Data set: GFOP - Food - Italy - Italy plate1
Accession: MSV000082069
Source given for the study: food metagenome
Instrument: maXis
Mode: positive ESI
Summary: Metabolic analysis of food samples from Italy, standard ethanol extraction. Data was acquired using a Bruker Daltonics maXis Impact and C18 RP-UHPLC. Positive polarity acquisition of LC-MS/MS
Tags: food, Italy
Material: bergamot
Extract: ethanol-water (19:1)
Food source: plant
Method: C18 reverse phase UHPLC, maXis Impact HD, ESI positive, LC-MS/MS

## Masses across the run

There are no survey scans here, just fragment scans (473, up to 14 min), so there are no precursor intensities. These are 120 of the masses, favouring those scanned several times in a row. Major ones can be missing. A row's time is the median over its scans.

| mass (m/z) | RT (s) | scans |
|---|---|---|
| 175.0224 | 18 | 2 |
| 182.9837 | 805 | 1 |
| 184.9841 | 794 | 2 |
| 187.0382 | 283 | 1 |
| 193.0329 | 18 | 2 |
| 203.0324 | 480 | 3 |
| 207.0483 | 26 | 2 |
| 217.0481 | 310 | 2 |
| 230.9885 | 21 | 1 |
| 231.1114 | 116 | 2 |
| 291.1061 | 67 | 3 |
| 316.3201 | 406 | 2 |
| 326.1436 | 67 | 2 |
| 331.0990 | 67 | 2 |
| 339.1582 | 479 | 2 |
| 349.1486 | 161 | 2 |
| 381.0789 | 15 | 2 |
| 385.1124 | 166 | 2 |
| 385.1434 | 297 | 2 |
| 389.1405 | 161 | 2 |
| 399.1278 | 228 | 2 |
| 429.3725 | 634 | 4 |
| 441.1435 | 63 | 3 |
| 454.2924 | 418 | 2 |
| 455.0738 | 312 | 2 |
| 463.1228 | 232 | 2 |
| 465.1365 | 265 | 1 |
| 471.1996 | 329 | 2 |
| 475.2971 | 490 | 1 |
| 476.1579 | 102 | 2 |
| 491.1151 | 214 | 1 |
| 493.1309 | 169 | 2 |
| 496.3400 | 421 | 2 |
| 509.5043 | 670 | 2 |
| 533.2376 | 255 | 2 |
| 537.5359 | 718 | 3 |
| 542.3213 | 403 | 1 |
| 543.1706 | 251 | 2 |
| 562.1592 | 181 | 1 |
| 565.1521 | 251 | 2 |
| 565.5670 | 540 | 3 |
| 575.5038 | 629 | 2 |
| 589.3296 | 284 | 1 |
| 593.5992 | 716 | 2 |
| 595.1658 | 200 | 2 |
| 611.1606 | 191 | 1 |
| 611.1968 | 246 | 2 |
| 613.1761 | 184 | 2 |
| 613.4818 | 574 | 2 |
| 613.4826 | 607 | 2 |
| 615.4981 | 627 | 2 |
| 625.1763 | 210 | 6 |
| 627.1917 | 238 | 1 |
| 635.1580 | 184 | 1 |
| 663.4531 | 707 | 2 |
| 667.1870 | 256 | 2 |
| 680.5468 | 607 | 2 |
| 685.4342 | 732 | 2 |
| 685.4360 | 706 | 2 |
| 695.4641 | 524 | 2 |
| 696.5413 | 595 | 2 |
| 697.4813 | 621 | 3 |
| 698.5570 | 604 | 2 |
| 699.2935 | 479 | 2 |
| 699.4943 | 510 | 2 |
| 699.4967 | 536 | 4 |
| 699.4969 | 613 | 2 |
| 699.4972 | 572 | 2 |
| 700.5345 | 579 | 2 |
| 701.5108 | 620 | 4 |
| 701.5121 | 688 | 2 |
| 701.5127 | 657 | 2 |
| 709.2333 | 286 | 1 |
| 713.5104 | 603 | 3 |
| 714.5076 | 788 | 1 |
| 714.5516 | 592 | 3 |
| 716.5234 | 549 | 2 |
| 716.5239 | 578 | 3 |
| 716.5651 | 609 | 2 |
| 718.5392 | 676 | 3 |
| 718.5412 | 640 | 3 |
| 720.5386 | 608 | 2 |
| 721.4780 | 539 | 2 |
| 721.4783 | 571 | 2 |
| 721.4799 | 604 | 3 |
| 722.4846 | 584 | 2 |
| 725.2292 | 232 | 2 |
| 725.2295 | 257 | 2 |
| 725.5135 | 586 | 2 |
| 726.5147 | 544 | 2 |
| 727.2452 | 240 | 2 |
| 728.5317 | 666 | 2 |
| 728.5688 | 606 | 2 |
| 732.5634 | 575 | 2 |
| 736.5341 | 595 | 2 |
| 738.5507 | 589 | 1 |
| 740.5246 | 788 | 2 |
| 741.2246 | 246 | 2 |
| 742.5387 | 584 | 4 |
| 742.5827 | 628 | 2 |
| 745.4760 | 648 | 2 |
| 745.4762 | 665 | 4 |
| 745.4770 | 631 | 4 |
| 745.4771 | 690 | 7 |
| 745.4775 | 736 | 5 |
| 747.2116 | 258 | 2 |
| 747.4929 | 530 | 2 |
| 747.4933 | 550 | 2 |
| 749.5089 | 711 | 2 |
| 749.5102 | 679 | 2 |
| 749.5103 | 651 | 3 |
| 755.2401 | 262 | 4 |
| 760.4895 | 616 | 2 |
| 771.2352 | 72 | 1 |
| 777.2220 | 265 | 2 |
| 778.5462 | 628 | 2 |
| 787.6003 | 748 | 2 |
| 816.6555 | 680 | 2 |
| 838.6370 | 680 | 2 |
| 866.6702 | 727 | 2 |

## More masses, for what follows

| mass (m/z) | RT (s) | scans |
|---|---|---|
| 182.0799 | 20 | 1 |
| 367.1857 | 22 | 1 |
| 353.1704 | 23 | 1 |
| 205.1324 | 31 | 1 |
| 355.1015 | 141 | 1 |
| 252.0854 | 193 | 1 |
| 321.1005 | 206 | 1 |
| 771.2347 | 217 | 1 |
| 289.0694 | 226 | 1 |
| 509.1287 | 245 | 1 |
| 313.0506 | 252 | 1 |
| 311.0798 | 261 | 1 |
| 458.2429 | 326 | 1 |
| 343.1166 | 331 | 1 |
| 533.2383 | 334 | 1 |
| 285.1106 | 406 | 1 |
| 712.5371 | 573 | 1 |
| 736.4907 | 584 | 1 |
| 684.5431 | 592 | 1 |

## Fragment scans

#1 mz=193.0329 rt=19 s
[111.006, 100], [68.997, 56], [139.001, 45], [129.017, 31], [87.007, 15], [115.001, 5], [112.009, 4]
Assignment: Putatively Citric acid (C6H8O7, [M+H]+): O=C(O)CC(O)(CC(=O)O)C(=O)O.
Assigned peaks:
  68.997: C3HO2+
  87.007: C3H3O3+
  111.006: C5H3O3+
  115.001: C4H3O4+
  129.017: C5H5O4+

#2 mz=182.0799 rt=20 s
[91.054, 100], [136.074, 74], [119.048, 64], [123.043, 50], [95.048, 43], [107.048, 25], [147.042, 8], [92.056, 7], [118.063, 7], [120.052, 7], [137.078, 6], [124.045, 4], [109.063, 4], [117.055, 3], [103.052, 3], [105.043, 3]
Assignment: [M+H]+ of Tyrosine (C9H11NO3); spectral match. NC(Cc1ccc(O)cc1)C(=O)O A positional isomer or stereoisomer could give the same spectrum. Class: Organic acids and derivatives / Carboxylic acids and derivatives.
Assigned peaks:
  91.054: C7H7+ benzyl/tropylium
  95.048: C6H7O+ from *c1ccc(O)cc1
  103.052: C8H7+
  107.048: C7H7O+ hydroxybenzyl
  109.063: C7H9O+ from *Cc1ccc(O)cc1
  118.063: C8H8N+
  119.048: C8H7O+
  123.043: C7H7O2+
  136.074: C8H10NO+ tyrosine immonium
  147.042: C9H7O2+

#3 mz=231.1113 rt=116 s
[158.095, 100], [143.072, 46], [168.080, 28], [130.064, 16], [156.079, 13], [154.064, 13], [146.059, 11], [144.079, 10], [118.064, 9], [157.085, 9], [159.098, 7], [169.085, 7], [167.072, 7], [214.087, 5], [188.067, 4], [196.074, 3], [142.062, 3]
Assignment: [M+H]+ of Tetrahydroharman-3-carboxylic acid (C13H14N2O2); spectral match. CC1NC(C(=O)O)Cc2c1[nH]c1ccccc21.
Assigned peaks:
  118.064: C8H8N+
  130.064: C9H8N+ indolylmethyl (quinolinium)
  142.062: C10H8N+
  144.079: C10H10N+
  146.059: C9H8NO+
  154.064: C11H8N+
  156.079: C11H10N+
  158.095: C11H12N+
  168.080: C12H10N+
  196.074: C13H10NO+

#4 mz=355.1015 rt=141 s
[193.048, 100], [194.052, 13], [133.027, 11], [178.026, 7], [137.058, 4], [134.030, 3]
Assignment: [M+H]+ of C16H18O9; a weak lead is Scopolin, COc1cc2ccc(=O)oc2cc1OC1OC(CO)C(O)C(O)C1O or something close to it.
Ranked candidates for C16H18O9 [M+H]+:
  0.05 Scopolin, COc1cc2ccc(=O)oc2cc1OC1OC(CO)C(O)C(O)C1O
  0.05 daphnetin 7-O-methyl ether 8-glucoside, COc1ccc2ccc(=O)oc2c1OC1OC(CO)C(O)C(O)C1O
  0.04 Magnolioside, COc1cc2oc(=O)ccc2cc1OC1OC(CO)C(O)C(O)C1O
  0.86 something else
Assigned peaks:
  133.027: C8H5O2+
  193.048: C10H9O4+

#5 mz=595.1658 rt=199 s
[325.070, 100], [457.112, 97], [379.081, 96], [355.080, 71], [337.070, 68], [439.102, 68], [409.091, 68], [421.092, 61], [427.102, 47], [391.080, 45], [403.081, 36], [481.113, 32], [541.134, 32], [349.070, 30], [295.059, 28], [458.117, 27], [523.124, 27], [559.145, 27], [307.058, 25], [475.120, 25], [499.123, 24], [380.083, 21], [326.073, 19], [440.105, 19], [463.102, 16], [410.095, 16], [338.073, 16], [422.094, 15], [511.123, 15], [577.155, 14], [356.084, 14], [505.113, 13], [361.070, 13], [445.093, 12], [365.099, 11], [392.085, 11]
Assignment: Neutral formula C27H30O15 ([M+H]+); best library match Vicenin 2, SMILES O=c1cc(-c2ccc(O)cc2)oc2c(C3OC(CO)C(O)C(O)C3O)c(O)c(C3OC(CO)C(O)C(O)C3O)c(O)c12. Ambiguous: 5,7-dihydroxy-3-(4-hydroxyphenyl)-6,8-bis[3,4,5-trihydroxy-6-(hydroxymethyl)oxan-2-yl]chromen-4-one (O=c1c(-c2ccc(O)cc2)coc2c(C3OC(CO)C(O)C(O)C3O)c(O)c(C3OC(CO)C(O)C(O)C3O)c(O)c12) fits too. Class: Flavonoids.
Assigned peaks:
  295.059: C17H11O5+
  307.058: C18H11O5+
  325.070: C18H13O6+
  337.070: C19H13O6+
  349.070: C13H17O11+
  361.070: C14H17O11+
  365.099: C21H17O6+
  379.081: C14H19O12+
  391.080: C15H19O12+
  403.081: C16H19O12+
  409.091: C15H21O13+
  421.092: C16H21O13+
  439.102: C16H23O14+
  475.120: C23H23O11+
  499.123: C25H23O11+
  511.123: C26H23O11+
  523.124: C27H23O11+
  541.134: C27H25O12+
  559.145: C27H27O13+
  577.155: C27H29O14+

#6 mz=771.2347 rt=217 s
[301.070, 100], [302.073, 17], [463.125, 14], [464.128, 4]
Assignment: [M+H]+ of C34H42O20; a weak lead is COc1ccc(-c2cc(=O)c3c(O)cc(OC4OC(COC5OC(C)C(O)C(O)C5O)C(OC5OC(CO)C(O)C(O)C5O)C(O)C4O)cc3o2)cc1O or something close to it. Likely class: Flavonoids.
Assigned peaks:
  301.070: C16H13O6+
  463.125: C15H27O16+

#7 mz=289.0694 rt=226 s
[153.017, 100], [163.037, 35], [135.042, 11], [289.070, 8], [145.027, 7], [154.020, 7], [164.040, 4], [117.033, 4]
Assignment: C15H12O6, seen as [M+H]+. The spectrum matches Eriodictyol, O=C1CC(c2ccc(O)c(O)c2)Oc2cc(O)cc(O)c21 (MSI level 2). The isomer 3-(3,4-Dihydroxyphenyl)-1-(2,4,6-trihydroxyphenyl)prop-2-en-1-one (O=C(C=Cc1ccc(O)c(O)c1)c1c(O)cc(O)cc1O) fits about as well. Belongs to Phenylpropanoids and polyketides / Flavonoids.
Assigned peaks:
  117.033: C8H5O+
  135.042: C8H7O2+
  145.027: C9H5O2+
  153.017: C7H5O4+
  163.037: C9H7O3+
  289.070: C15H13O6+ (precursor)

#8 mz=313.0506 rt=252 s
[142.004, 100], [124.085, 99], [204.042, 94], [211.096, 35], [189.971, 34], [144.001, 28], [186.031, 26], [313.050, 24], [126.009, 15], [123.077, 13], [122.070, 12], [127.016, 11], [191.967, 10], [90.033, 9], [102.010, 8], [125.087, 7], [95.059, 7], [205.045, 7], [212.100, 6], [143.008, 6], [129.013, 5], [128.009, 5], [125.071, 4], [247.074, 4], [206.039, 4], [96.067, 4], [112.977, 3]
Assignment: Tentatively Cc1cc(C)nc(NS(=O)(=O)c2ccc(N)c(Cl)c2)n1 (C12H13ClN4O2S, [M+H]+). Likely class: Benzene and substituted derivatives.
Ranked candidates for C12H13ClN4O2S [M+H]+:
  0.65 Cc1cc(C)nc(NS(=O)(=O)c2ccc(N)c(Cl)c2)n1
  0.05 Cc1cc(C)nc(NS(=O)(=O)c2ccc(N)cc2Cl)n1
  0.30 something else
Assigned peaks:
  90.033: C6H4N+
  95.059: C5H7N2+
  122.070: C6H8N3+
  124.085: C6H10N3+
  125.071: C6H9N2O+
  126.009: C6H5ClN+
  189.971: C6H5ClNO2S+
  211.096: C12H11N4+
  247.074: C12H12ClN4+
  313.050: C12H14ClN4O2S+ (precursor)

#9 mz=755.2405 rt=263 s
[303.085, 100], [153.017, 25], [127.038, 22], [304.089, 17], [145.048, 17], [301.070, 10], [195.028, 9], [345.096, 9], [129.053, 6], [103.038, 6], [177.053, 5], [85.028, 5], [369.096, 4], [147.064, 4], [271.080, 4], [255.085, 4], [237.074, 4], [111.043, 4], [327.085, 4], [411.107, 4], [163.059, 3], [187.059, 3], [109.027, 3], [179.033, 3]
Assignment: [M+H]+ of C34H42O19; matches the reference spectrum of COc1cc(C2CC(=O)c3c(O)cc(OC4OC(COC(=O)CC(C)(O)CC(=O)O)C(O)C(O)C4OC4OC(C)C(O)C(O)C4O)cc3O2)ccc1O. Stereochemistry is not determined. Belongs to Phenylpropanoids and polyketides / Flavonoids.
Assigned peaks:
  85.028: C4H5O2+
  103.038: C4H7O3+
  109.027: C6H5O2+
  111.043: C6H7O2+
  127.038: C6H7O3+
  129.053: C6H9O3+
  145.048: C6H9O4+
  147.064: C6H11O4+
  153.017: C7H5O4+
  163.059: C6H11O5+
  177.053: C10H9O3+
  179.033: C9H7O4+
  187.059: C8H11O5+
  195.028: C9H7O5+
  237.074: C12H13O5+
  255.085: C12H15O6+
  271.080: C12H15O7+
  303.085: C16H15O6+
  327.085: C18H15O6+

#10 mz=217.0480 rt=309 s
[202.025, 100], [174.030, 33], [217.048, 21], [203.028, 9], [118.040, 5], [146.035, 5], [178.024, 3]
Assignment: Bergapten, C12H8O4, [M+H]+, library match (level 2). SMILES COc1c2ccoc2cc2oc(=O)ccc12 Alternative with the same formula: Isobergaptene (COc1cc2occc2c2oc(=O)ccc12).

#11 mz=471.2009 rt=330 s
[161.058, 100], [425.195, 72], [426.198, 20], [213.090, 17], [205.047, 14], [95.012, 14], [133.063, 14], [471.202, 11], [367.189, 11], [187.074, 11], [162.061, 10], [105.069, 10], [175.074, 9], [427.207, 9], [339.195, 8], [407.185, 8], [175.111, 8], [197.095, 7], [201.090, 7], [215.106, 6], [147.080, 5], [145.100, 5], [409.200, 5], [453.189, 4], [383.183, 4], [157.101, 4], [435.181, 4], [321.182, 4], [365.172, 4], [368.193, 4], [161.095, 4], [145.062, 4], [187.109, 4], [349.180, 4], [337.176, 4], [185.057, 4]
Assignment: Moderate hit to Limonin, CC1(C)OC2CC(=O)OCC23C1CC(=O)C1(C)C3CCC2(C)C(c3ccoc3)OC(=O)C3OC321; C26H30O8 as [M+H]+. The formula is firmer than the structure. Class: Lipids and lipid-like molecules / Prenol lipids.
Assigned peaks:
  95.012: C5H3O2+
  105.069: C8H9+
  133.063: C9H9O+
  145.062: C10H9O+
  147.080: C10H11O+
  157.101: C12H13+
  161.058: C10H9O2+
  161.095: C11H13O+
  175.074: C11H11O2+
  187.074: C12H11O2+
  197.095: C14H13O+
  201.090: C13H13O2+
  205.047: C11H9O4+
  213.090: C14H13O2+
  215.106: C14H15O2+
  321.182: C22H25O2+
  337.176: C22H25O3+
  339.195: C22H27O3+
  365.172: C23H25O4+
  367.189: C23H27O4+
  383.183: C23H27O5+
  407.185: C25H27O5+
  409.200: C25H29O5+
  425.195: C25H29O6+
  427.207: C25H31O6+
  453.189: C26H29O7+
  471.202: C26H31O8+ (precursor)

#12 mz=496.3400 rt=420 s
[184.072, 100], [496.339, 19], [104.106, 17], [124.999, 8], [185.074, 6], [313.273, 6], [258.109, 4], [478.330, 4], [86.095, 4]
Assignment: Fragments are those of a lysophosphatidylcholine. Mass fits LPC 16:0, C24H50NO7P, as [M+H]+. The spectrum gives chain length, not branching or attachment site.
Assigned peaks:
  104.106: C5H14NO+
  124.999: C2H6O4P+
  184.072: C5H15NO4P+
  496.339: C24H51NO7P+ (precursor)

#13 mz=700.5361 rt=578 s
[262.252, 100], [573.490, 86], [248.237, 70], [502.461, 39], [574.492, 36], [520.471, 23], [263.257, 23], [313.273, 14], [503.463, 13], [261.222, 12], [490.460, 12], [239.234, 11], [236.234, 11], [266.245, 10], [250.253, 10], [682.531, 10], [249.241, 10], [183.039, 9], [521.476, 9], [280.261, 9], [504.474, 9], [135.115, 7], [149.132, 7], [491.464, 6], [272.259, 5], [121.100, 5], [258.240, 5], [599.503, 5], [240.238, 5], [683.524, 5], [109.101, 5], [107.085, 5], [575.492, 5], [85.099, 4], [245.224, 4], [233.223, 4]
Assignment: [M+H]+ of HexCer 33:2;O3, C39H73NO9.
Assigned peaks:
  85.099: C6H13+
  107.085: C8H11+
  109.101: C8H13+
  121.100: C9H13+
  135.115: C10H15+
  149.132: C11H17+
  233.223: C17H29+
  236.234: C16H30N+
  239.234: C16H31O+
  245.224: C18H29+
  248.237: C17H30N+
  250.253: C17H32N+
  258.240: C15H32NO2+
  262.252: C18H32N+
  266.245: C17H32NO+
  280.261: C18H34NO+
  313.273: C19H37O3+
  490.460: C32H60NO2+
  502.461: C33H60NO2+
  504.474: C33H62NO2+
  520.471: C33H62NO3+

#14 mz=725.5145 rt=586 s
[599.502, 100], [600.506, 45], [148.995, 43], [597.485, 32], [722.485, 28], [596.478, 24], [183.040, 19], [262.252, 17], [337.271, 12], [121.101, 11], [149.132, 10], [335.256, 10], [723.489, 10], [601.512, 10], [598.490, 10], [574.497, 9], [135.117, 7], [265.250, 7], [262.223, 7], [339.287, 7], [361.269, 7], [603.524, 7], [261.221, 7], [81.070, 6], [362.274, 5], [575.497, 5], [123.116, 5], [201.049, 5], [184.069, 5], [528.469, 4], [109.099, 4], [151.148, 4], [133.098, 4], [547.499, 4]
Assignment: [M+H]+ of C41H73O8P; a weak lead is CCCCCC=CCC=CCCCCCCCC(=O)OCC(COP(=O)(O)OCC)OC(=O)CCCCCCCC=CCC=CCCCCC or something close to it.
Assigned peaks:
  81.070: C6H9+
  109.099: C8H13+
  121.101: C9H13+
  123.116: C9H15+
  135.117: C10H15+
  149.132: C11H17+
  151.148: C11H19+
  201.049: C5H14O6P+
  261.221: C18H29O+
  265.250: C18H33O+
  335.256: C21H35O3+
  337.271: C21H37O3+
  339.287: C21H39O3+
  361.269: C23H37O3+
  575.497: C37H67O4+
  599.502: C39H67O4+

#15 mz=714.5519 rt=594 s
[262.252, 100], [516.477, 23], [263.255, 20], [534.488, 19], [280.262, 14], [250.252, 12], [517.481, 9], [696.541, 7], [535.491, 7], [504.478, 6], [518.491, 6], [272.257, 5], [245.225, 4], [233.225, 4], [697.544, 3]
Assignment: Tentatively the lipid HexCer 34:2;O3 (C40H75NO9, [M+H]+).
Assigned peaks:
  233.225: C17H29+
  245.225: C18H29+
  250.252: C17H32N+
  262.252: C18H32N+
  272.257: C16H34NO2+
  280.262: C18H34NO+
  504.478: C33H62NO2+
  516.477: C34H62NO2+
  518.491: C34H64NO2+
  534.488: C34H64NO3+
  696.541: C40H74NO8+

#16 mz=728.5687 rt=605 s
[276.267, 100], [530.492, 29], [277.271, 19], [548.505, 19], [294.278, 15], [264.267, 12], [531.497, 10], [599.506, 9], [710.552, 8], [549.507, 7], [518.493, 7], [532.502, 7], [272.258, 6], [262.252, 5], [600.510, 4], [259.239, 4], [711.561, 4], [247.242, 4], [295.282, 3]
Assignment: [M+H]+ of HexCer 35:2;O3, C41H77NO9.
Assigned peaks:
  259.239: C19H31+
  262.252: C18H32N+
  264.267: C18H34N+
  272.258: C16H34NO2+
  276.267: C19H34N+
  294.278: C19H36NO+
  518.493: C34H64NO2+
  530.492: C35H64NO2+
  532.502: C35H66NO2+
  548.505: C35H66NO3+
  710.552: C41H76NO8+

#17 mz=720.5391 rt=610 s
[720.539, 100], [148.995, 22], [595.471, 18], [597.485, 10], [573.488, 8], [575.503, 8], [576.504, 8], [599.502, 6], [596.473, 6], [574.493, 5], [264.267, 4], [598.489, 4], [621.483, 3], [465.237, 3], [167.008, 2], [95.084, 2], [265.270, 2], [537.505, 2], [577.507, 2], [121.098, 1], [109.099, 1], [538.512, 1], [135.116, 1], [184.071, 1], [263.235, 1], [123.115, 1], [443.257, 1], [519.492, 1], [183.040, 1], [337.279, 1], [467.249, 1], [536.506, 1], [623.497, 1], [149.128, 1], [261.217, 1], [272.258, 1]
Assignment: Probably HexCer 34:2;O2, C40H75NO8, as [M+Na]+. This ion alone may not settle the call.
Assigned peaks:
  95.084: C7H11+
  135.116: C10H15+
  263.235: C18H31O+
  272.258: C16H34NO2+
  465.237: C23H38NaO8+
  519.492: C38H63+
  538.512: C34H68NO3+
  575.503: C37H67O4+
  595.471: C39H63O4+
  720.539: C40H75NNaO8+ (precursor)

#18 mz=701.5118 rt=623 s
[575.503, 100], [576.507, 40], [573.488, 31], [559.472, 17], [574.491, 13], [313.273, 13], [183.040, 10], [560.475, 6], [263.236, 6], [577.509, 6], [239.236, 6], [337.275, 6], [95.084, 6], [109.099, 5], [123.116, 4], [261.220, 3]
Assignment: [M+H]+ of C39H73O8P; a weak lead is 1-palmitoyl-2-linoleoyl-glycero-3-phosphoethanol, CCCCCC=CCC=CCCCCCCCC(=O)OC(COC(=O)CCCCCCCCCCCCCCC)COP(=O)(O)OCC or something close to it. Likely class: Glycerophospholipids.
Assigned peaks:
  95.084: C7H11+
  109.099: C8H13+
  123.116: C9H15+
  183.040: C5H12O5P+
  239.236: C16H31O+
  263.236: C18H31O+
  313.273: C19H37O3+
  559.472: C36H63O4+
  573.488: C37H65O4+
  575.503: C37H67O4+

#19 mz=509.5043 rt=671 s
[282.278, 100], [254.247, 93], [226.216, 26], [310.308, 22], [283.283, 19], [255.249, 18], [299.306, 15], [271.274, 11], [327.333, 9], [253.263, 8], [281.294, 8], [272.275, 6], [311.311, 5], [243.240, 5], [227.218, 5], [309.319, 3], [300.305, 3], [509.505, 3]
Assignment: [M+H]+ of C32H64N2O2; a weak lead is N-[2-(tetradecanoylamino)ethyl]hexadecanamide, CCCCCCCCCCCCCCCC(=O)NCCNC(=O)CCCCCCCCCCCCC or something close to it. Likely class: Fatty Acyls.
Assigned peaks:
  226.216: C14H28NO+
  243.240: C14H31N2O+
  253.263: C16H33N2+
  254.247: C16H32NO+
  271.274: C16H35N2O+
  281.294: C18H37N2+
  282.278: C18H36NO+
  310.308: C20H40NO+
  327.333: C20H43N2O+
  509.505: C32H65N2O2+ (precursor)

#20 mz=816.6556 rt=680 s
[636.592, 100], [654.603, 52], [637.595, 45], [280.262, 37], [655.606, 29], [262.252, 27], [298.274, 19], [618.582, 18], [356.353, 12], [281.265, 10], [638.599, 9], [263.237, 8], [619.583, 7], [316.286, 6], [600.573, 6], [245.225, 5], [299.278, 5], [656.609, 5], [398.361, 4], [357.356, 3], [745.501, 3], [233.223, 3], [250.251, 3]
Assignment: Tentatively the lipid HexCer 40:1;O4 (C46H89NO10, [M+H]+). A better scan would help confirm this.
Assigned peaks:
  245.225: C18H29+
  262.252: C18H32N+
  263.237: C18H31O+
  280.262: C18H34NO+
  298.274: C18H36NO2+
  618.582: C40H76NO3+
  636.592: C40H78NO4+
  654.603: C40H80NO5+

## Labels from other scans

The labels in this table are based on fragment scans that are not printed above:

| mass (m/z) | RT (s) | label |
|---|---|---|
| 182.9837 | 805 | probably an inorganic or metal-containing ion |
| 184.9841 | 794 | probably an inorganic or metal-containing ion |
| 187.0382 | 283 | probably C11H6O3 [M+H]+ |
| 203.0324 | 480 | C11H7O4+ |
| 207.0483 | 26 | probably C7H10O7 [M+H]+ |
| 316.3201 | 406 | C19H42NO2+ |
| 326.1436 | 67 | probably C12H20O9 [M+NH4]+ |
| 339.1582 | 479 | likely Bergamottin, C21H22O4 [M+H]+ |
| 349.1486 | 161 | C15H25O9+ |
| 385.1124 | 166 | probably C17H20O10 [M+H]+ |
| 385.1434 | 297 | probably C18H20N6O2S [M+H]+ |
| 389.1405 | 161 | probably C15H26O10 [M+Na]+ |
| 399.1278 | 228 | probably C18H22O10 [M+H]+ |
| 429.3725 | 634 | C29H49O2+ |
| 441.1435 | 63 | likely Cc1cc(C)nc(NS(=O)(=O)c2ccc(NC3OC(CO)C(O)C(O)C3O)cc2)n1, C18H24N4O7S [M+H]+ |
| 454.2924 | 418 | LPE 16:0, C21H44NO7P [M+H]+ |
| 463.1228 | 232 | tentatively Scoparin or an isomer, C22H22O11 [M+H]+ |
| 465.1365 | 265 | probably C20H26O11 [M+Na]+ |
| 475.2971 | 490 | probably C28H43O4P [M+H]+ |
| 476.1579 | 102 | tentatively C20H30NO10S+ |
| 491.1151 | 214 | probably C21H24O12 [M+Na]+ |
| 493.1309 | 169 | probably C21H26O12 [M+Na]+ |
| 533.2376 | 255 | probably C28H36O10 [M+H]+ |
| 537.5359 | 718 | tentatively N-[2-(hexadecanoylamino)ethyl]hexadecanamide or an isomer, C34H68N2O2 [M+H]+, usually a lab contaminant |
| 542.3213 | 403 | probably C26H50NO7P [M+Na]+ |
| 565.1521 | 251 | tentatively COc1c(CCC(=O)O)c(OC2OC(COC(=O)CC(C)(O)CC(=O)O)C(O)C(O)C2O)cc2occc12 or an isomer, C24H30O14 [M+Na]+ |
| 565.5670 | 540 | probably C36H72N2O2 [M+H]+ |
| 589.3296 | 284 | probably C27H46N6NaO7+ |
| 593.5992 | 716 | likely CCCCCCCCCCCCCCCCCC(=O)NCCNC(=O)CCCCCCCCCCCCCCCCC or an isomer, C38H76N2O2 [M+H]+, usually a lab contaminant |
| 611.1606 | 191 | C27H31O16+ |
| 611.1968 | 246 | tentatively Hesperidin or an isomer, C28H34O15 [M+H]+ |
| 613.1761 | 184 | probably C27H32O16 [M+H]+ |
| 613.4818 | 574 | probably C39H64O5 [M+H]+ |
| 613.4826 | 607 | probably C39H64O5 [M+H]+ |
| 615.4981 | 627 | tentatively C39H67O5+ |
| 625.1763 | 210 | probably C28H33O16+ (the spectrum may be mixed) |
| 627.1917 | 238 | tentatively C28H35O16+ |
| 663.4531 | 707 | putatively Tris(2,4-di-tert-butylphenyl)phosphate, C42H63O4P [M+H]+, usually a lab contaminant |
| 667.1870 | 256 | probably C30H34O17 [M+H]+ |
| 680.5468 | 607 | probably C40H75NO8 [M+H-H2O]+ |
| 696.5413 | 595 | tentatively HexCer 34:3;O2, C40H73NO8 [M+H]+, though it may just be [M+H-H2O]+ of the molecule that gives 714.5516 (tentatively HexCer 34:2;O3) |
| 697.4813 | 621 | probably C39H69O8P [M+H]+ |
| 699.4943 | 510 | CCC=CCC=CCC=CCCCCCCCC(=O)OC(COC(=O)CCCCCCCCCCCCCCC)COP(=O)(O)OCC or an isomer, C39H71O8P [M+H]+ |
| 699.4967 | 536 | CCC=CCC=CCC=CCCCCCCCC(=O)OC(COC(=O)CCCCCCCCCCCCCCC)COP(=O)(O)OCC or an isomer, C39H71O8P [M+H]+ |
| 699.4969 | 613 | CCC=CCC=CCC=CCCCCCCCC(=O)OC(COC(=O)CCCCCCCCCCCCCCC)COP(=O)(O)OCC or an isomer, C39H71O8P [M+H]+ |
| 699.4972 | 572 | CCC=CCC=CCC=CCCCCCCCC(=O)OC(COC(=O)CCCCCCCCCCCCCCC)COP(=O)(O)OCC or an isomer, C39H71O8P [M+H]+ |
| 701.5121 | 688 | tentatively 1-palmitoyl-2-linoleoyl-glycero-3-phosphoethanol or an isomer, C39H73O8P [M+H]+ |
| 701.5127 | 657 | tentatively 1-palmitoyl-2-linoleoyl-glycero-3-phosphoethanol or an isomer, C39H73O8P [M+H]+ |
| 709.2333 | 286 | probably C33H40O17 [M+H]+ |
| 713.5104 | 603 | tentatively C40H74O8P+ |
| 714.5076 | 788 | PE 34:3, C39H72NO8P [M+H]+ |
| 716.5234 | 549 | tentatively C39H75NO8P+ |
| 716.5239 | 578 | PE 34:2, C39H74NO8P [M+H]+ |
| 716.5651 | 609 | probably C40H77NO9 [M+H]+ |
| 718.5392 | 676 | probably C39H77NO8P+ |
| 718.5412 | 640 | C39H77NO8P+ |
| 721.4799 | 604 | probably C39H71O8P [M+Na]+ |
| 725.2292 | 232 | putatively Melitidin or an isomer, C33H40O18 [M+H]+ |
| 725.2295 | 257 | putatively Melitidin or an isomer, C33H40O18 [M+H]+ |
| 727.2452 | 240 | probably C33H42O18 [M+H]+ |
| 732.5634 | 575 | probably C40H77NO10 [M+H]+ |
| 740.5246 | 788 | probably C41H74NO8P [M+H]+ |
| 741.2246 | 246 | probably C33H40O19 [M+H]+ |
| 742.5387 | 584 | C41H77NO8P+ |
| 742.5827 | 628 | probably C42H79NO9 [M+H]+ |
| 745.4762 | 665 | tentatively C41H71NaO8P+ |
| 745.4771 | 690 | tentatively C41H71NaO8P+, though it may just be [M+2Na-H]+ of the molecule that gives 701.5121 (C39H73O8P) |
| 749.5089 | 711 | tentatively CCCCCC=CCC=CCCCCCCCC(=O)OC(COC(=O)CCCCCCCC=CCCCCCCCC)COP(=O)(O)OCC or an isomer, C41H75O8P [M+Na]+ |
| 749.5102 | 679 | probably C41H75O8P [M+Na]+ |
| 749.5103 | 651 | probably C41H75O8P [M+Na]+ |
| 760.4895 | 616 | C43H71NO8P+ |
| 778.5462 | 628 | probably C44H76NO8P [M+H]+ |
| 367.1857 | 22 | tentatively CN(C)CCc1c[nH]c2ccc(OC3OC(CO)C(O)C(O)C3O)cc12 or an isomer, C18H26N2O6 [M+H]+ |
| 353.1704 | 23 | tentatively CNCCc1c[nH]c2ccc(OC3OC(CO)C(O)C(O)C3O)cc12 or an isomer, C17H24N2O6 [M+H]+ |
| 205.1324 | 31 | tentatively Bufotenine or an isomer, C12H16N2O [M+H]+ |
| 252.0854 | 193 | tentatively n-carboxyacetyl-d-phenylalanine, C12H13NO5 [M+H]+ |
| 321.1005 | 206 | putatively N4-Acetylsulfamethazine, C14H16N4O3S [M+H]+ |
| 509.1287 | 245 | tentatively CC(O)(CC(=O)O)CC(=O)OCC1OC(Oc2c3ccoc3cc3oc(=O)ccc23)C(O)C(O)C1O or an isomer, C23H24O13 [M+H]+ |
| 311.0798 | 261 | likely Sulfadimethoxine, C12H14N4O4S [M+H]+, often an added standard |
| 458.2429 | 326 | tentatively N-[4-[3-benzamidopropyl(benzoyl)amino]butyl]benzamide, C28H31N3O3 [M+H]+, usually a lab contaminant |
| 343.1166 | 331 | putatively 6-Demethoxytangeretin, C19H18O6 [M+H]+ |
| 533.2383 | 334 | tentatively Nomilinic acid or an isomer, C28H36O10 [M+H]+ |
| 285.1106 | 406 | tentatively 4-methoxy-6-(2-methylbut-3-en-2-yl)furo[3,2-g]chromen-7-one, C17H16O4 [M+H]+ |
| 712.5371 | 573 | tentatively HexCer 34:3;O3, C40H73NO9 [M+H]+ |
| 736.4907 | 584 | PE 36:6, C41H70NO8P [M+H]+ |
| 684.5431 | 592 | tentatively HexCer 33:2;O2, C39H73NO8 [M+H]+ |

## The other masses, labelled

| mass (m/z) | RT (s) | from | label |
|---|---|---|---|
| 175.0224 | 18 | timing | probably [M+H-H2O]+ of the molecule that gives 193.0329 (putatively Citric acid) |
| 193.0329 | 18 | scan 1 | putatively Citric acid, C6H8O7 [M+H]+ |
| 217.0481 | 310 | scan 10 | putatively Bergapten or an isomer, C12H8O4 [M+H]+ |
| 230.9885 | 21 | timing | probably [M+K]+ of the molecule that gives 193.0329 (putatively Citric acid) |
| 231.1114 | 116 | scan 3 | putatively Tetrahydroharman-3-carboxylic acid, C13H14N2O2 [M+H]+ |
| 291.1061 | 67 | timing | probably [M+H-H2O]+ of the molecule that gives 326.1436 (C12H20O9) |
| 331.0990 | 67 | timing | probably [M+Na]+ of the molecule that gives 326.1436 (C12H20O9) |
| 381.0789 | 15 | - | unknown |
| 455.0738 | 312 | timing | probably [2M+Na]+ of the molecule that gives 217.0481 (putatively Bergapten or an isomer) |
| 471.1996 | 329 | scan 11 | tentatively Limonin or an isomer, C26H30O8 [M+H]+ |
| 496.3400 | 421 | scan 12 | LPC 16:0, C24H50NO7P [M+H]+ |
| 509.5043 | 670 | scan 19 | tentatively N-[2-(tetradecanoylamino)ethyl]hexadecanamide or an isomer, C32H64N2O2 [M+H]+, usually a lab contaminant |
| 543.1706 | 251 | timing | probably [M+H]+ of the molecule that gives 565.1521 (C24H30O14) |
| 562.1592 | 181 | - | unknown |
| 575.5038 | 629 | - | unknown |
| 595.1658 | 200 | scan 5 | putatively Vicenin 2 or an isomer, C27H30O15 [M+H]+ |
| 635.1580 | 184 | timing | probably [M+Na]+ of the molecule that gives 613.1761 (C27H32O16) |
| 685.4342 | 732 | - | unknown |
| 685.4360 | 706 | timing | probably [M+Na]+ of the molecule that gives 663.4531 (putatively Tris(2,4-di-tert-butylphenyl)phosphate), usually a lab contaminant |
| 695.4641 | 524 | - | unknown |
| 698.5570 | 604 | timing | probably [M+H]+ of the molecule that gives 720.5386 (likely HexCer 34:2;O2) |
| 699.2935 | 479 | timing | probably [2M+Na]+ of the molecule that gives 339.1582 (likely Bergamottin) |
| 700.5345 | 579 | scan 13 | HexCer 33:2;O3, C39H73NO9 [M+H]+ |
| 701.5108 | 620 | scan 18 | tentatively 1-palmitoyl-2-linoleoyl-glycero-3-phosphoethanol or an isomer, C39H73O8P [M+H]+ |
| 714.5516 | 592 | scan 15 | tentatively HexCer 34:2;O3, C40H75NO9 [M+H]+ |
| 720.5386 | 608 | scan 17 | likely HexCer 34:2;O2, C40H75NO8 [M+Na]+ |
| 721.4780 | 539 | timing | probably [M+Na]+ of the molecule that gives 699.4967 (C39H71O8P) |
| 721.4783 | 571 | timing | probably [M+Na]+ of the molecule that gives 699.4972 (C39H71O8P) |
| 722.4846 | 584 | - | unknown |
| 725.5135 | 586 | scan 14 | tentatively CCCCCC=CCC=CCCCCCCCC(=O)OCC(COP(=O)(O)OCC)OC(=O)CCCCCCCC=CCC=CCCCCC or an isomer, C41H73O8P [M+H]+ |
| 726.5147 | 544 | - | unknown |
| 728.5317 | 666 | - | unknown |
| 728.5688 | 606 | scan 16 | HexCer 35:2;O3, C41H77NO9 [M+H]+ |
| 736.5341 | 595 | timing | probably [M+Na]+ of the molecule that gives 714.5516 (tentatively HexCer 34:2;O3) |
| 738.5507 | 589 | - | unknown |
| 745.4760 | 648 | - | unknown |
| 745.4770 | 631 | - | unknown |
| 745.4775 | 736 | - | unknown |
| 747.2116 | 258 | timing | probably [M+Na]+ of the molecule that gives 725.2295 (putatively Melitidin or an isomer) |
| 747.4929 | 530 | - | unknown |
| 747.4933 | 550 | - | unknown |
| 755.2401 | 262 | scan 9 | putatively COc1cc(C2CC(=O)c3c(O)cc(OC4OC(COC(=O)CC(C)(O)CC(=O)O)C(O)C(O)C4OC4OC(C)C(O)C(O)C4O)cc3O2)ccc1O or an isomer, C34H42O19 [M+H]+ |
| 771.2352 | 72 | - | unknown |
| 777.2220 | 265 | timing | probably [M+Na]+ of the molecule that gives 755.2401 (C34H42O19) |
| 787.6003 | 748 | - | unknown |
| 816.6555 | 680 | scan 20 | tentatively HexCer 40:1;O4, C46H89NO10 [M+H]+ |
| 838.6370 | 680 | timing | probably [M+Na]+ of the molecule that gives 816.6555 (tentatively HexCer 40:1;O4) |
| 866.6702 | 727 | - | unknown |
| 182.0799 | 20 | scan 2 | putatively Tyrosine, C9H11NO3 [M+H]+ |
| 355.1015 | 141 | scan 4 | tentatively Scopolin or an isomer, C16H18O9 [M+H]+ |
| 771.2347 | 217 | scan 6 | tentatively COc1ccc(-c2cc(=O)c3c(O)cc(OC4OC(COC5OC(C)C(O)C(O)C5O)C(OC5OC(CO)C(O)C(O)C5O)C(O)C4O)cc3o2)cc1O or an isomer, C34H42O20 [M+H]+ |
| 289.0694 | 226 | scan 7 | putatively Eriodictyol or an isomer, C15H12O6 [M+H]+ |
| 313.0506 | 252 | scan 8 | tentatively Cc1cc(C)nc(NS(=O)(=O)c2ccc(N)c(Cl)c2)n1, C12H13ClN4O2S [M+H]+, often an added standard |

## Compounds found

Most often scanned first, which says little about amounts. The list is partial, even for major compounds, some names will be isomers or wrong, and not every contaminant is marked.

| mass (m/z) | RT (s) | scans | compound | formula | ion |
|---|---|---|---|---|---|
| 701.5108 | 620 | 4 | tentatively 1-palmitoyl-2-linoleoyl-glycero-3-phosphoethanol or an isomer | C39H73O8P | [M+H]+ |
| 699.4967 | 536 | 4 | CCC=CCC=CCC=CCCCCCCCC(=O)OC(COC(=O)CCCCCCCCCCCCCCC)COP(=O)(O)OCC or an isomer | C39H71O8P | [M+H]+ |
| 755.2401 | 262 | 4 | putatively COc1cc(C2CC(=O)c3c(O)cc(OC4OC(COC(=O)CC(C)(O)CC(=O)O)C(O)C(O)C4OC4OC(C)C(O)C(O)C4O)cc3O2)ccc1O or an isomer | C34H42O19 | [M+H]+ |
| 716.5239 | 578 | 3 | PE 34:2 | C39H74NO8P | [M+H]+ |
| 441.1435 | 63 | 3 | likely Cc1cc(C)nc(NS(=O)(=O)c2ccc(NC3OC(CO)C(O)C(O)C3O)cc2)n1 | C18H24N4O7S | [M+H]+ |
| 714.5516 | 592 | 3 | tentatively HexCer 34:2;O3 | C40H75NO9 | [M+H]+ |
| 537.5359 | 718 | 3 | tentatively N-[2-(hexadecanoylamino)ethyl]hexadecanamide or an isomer, usually a lab contaminant | C34H68N2O2 | [M+H]+ |
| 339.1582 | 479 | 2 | likely Bergamottin | C21H22O4 | [M+H]+ |
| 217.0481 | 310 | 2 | putatively Bergapten or an isomer | C12H8O4 | [M+H]+ |
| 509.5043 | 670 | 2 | tentatively N-[2-(tetradecanoylamino)ethyl]hexadecanamide or an isomer, usually a lab contaminant | C32H64N2O2 | [M+H]+ |
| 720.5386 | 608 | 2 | likely HexCer 34:2;O2 | C40H75NO8 | [M+Na]+ |
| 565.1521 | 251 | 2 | tentatively COc1c(CCC(=O)O)c(OC2OC(COC(=O)CC(C)(O)CC(=O)O)C(O)C(O)C2O)cc2occc12 or an isomer | C24H30O14 | [M+Na]+ |
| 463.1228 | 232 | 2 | tentatively Scoparin or an isomer | C22H22O11 | [M+H]+ |
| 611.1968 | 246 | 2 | tentatively Hesperidin or an isomer | C28H34O15 | [M+H]+ |
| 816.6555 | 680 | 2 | tentatively HexCer 40:1;O4 | C46H89NO10 | [M+H]+ |
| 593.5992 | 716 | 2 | likely CCCCCCCCCCCCCCCCCC(=O)NCCNC(=O)CCCCCCCCCCCCCCCCC or an isomer, usually a lab contaminant | C38H76N2O2 | [M+H]+ |
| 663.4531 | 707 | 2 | putatively Tris(2,4-di-tert-butylphenyl)phosphate, usually a lab contaminant | C42H63O4P | [M+H]+ |
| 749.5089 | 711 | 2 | tentatively CCCCCC=CCC=CCCCCCCCC(=O)OC(COC(=O)CCCCCCCC=CCCCCCCCC)COP(=O)(O)OCC or an isomer | C41H75O8P | [M+Na]+ |
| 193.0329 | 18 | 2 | putatively Citric acid | C6H8O7 | [M+H]+ |
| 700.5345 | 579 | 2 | HexCer 33:2;O3 | C39H73NO9 | [M+H]+ |
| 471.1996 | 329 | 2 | tentatively Limonin or an isomer | C26H30O8 | [M+H]+ |
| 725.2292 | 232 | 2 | putatively Melitidin or an isomer | C33H40O18 | [M+H]+ |
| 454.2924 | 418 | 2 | LPE 16:0 | C21H44NO7P | [M+H]+ |
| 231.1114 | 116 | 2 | putatively Tetrahydroharman-3-carboxylic acid | C13H14N2O2 | [M+H]+ |
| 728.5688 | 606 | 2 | HexCer 35:2;O3 | C41H77NO9 | [M+H]+ |
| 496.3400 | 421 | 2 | LPC 16:0 | C24H50NO7P | [M+H]+ |
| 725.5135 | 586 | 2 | tentatively CCCCCC=CCC=CCCCCCCCC(=O)OCC(COP(=O)(O)OCC)OC(=O)CCCCCCCC=CCC=CCCCCC or an isomer | C41H73O8P | [M+H]+ |
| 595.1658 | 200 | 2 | putatively Vicenin 2 or an isomer | C27H30O15 | [M+H]+ |
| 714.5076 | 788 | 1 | PE 34:3 | C39H72NO8P | [M+H]+ |
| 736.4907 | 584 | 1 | PE 36:6 | C41H70NO8P | [M+H]+ |
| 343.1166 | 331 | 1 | putatively 6-Demethoxytangeretin | C19H18O6 | [M+H]+ |
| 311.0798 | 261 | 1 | likely Sulfadimethoxine, often an added standard | C12H14N4O4S | [M+H]+ |
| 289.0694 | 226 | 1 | putatively Eriodictyol or an isomer | C15H12O6 | [M+H]+ |
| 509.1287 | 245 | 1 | tentatively CC(O)(CC(=O)O)CC(=O)OCC1OC(Oc2c3ccoc3cc3oc(=O)ccc23)C(O)C(O)C1O or an isomer | C23H24O13 | [M+H]+ |
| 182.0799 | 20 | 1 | putatively Tyrosine | C9H11NO3 | [M+H]+ |
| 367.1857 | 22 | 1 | tentatively CN(C)CCc1c[nH]c2ccc(OC3OC(CO)C(O)C(O)C3O)cc12 or an isomer | C18H26N2O6 | [M+H]+ |
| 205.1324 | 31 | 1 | tentatively Bufotenine or an isomer | C12H16N2O | [M+H]+ |
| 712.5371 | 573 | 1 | tentatively HexCer 34:3;O3 | C40H73NO9 | [M+H]+ |
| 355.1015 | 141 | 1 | tentatively Scopolin or an isomer | C16H18O9 | [M+H]+ |
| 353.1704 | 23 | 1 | tentatively CNCCc1c[nH]c2ccc(OC3OC(CO)C(O)C(O)C3O)cc12 or an isomer | C17H24N2O6 | [M+H]+ |
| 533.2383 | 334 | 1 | tentatively Nomilinic acid or an isomer | C28H36O10 | [M+H]+ |
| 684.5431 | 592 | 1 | tentatively HexCer 33:2;O2 | C39H73NO8 | [M+H]+ |
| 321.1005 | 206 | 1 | putatively N4-Acetylsulfamethazine | C14H16N4O3S | [M+H]+ |
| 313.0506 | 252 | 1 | tentatively Cc1cc(C)nc(NS(=O)(=O)c2ccc(N)c(Cl)c2)n1, often an added standard | C12H13ClN4O2S | [M+H]+ |
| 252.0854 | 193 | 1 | tentatively n-carboxyacetyl-d-phenylalanine | C12H13NO5 | [M+H]+ |
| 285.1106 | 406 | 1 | tentatively 4-methoxy-6-(2-methylbut-3-en-2-yl)furo[3,2-g]chromen-7-one | C17H16O4 | [M+H]+ |
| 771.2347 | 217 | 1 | tentatively COc1ccc(-c2cc(=O)c3c(O)cc(OC4OC(COC5OC(C)C(O)C(O)C5O)C(OC5OC(CO)C(O)C(O)C5O)C(O)C4O)cc3o2)cc1O or an isomer | C34H42O20 | [M+H]+ |
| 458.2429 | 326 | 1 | tentatively N-[4-[3-benzamidopropyl(benzoyl)amino]butyl]benzamide, usually a lab contaminant | C28H31N3O3 | [M+H]+ |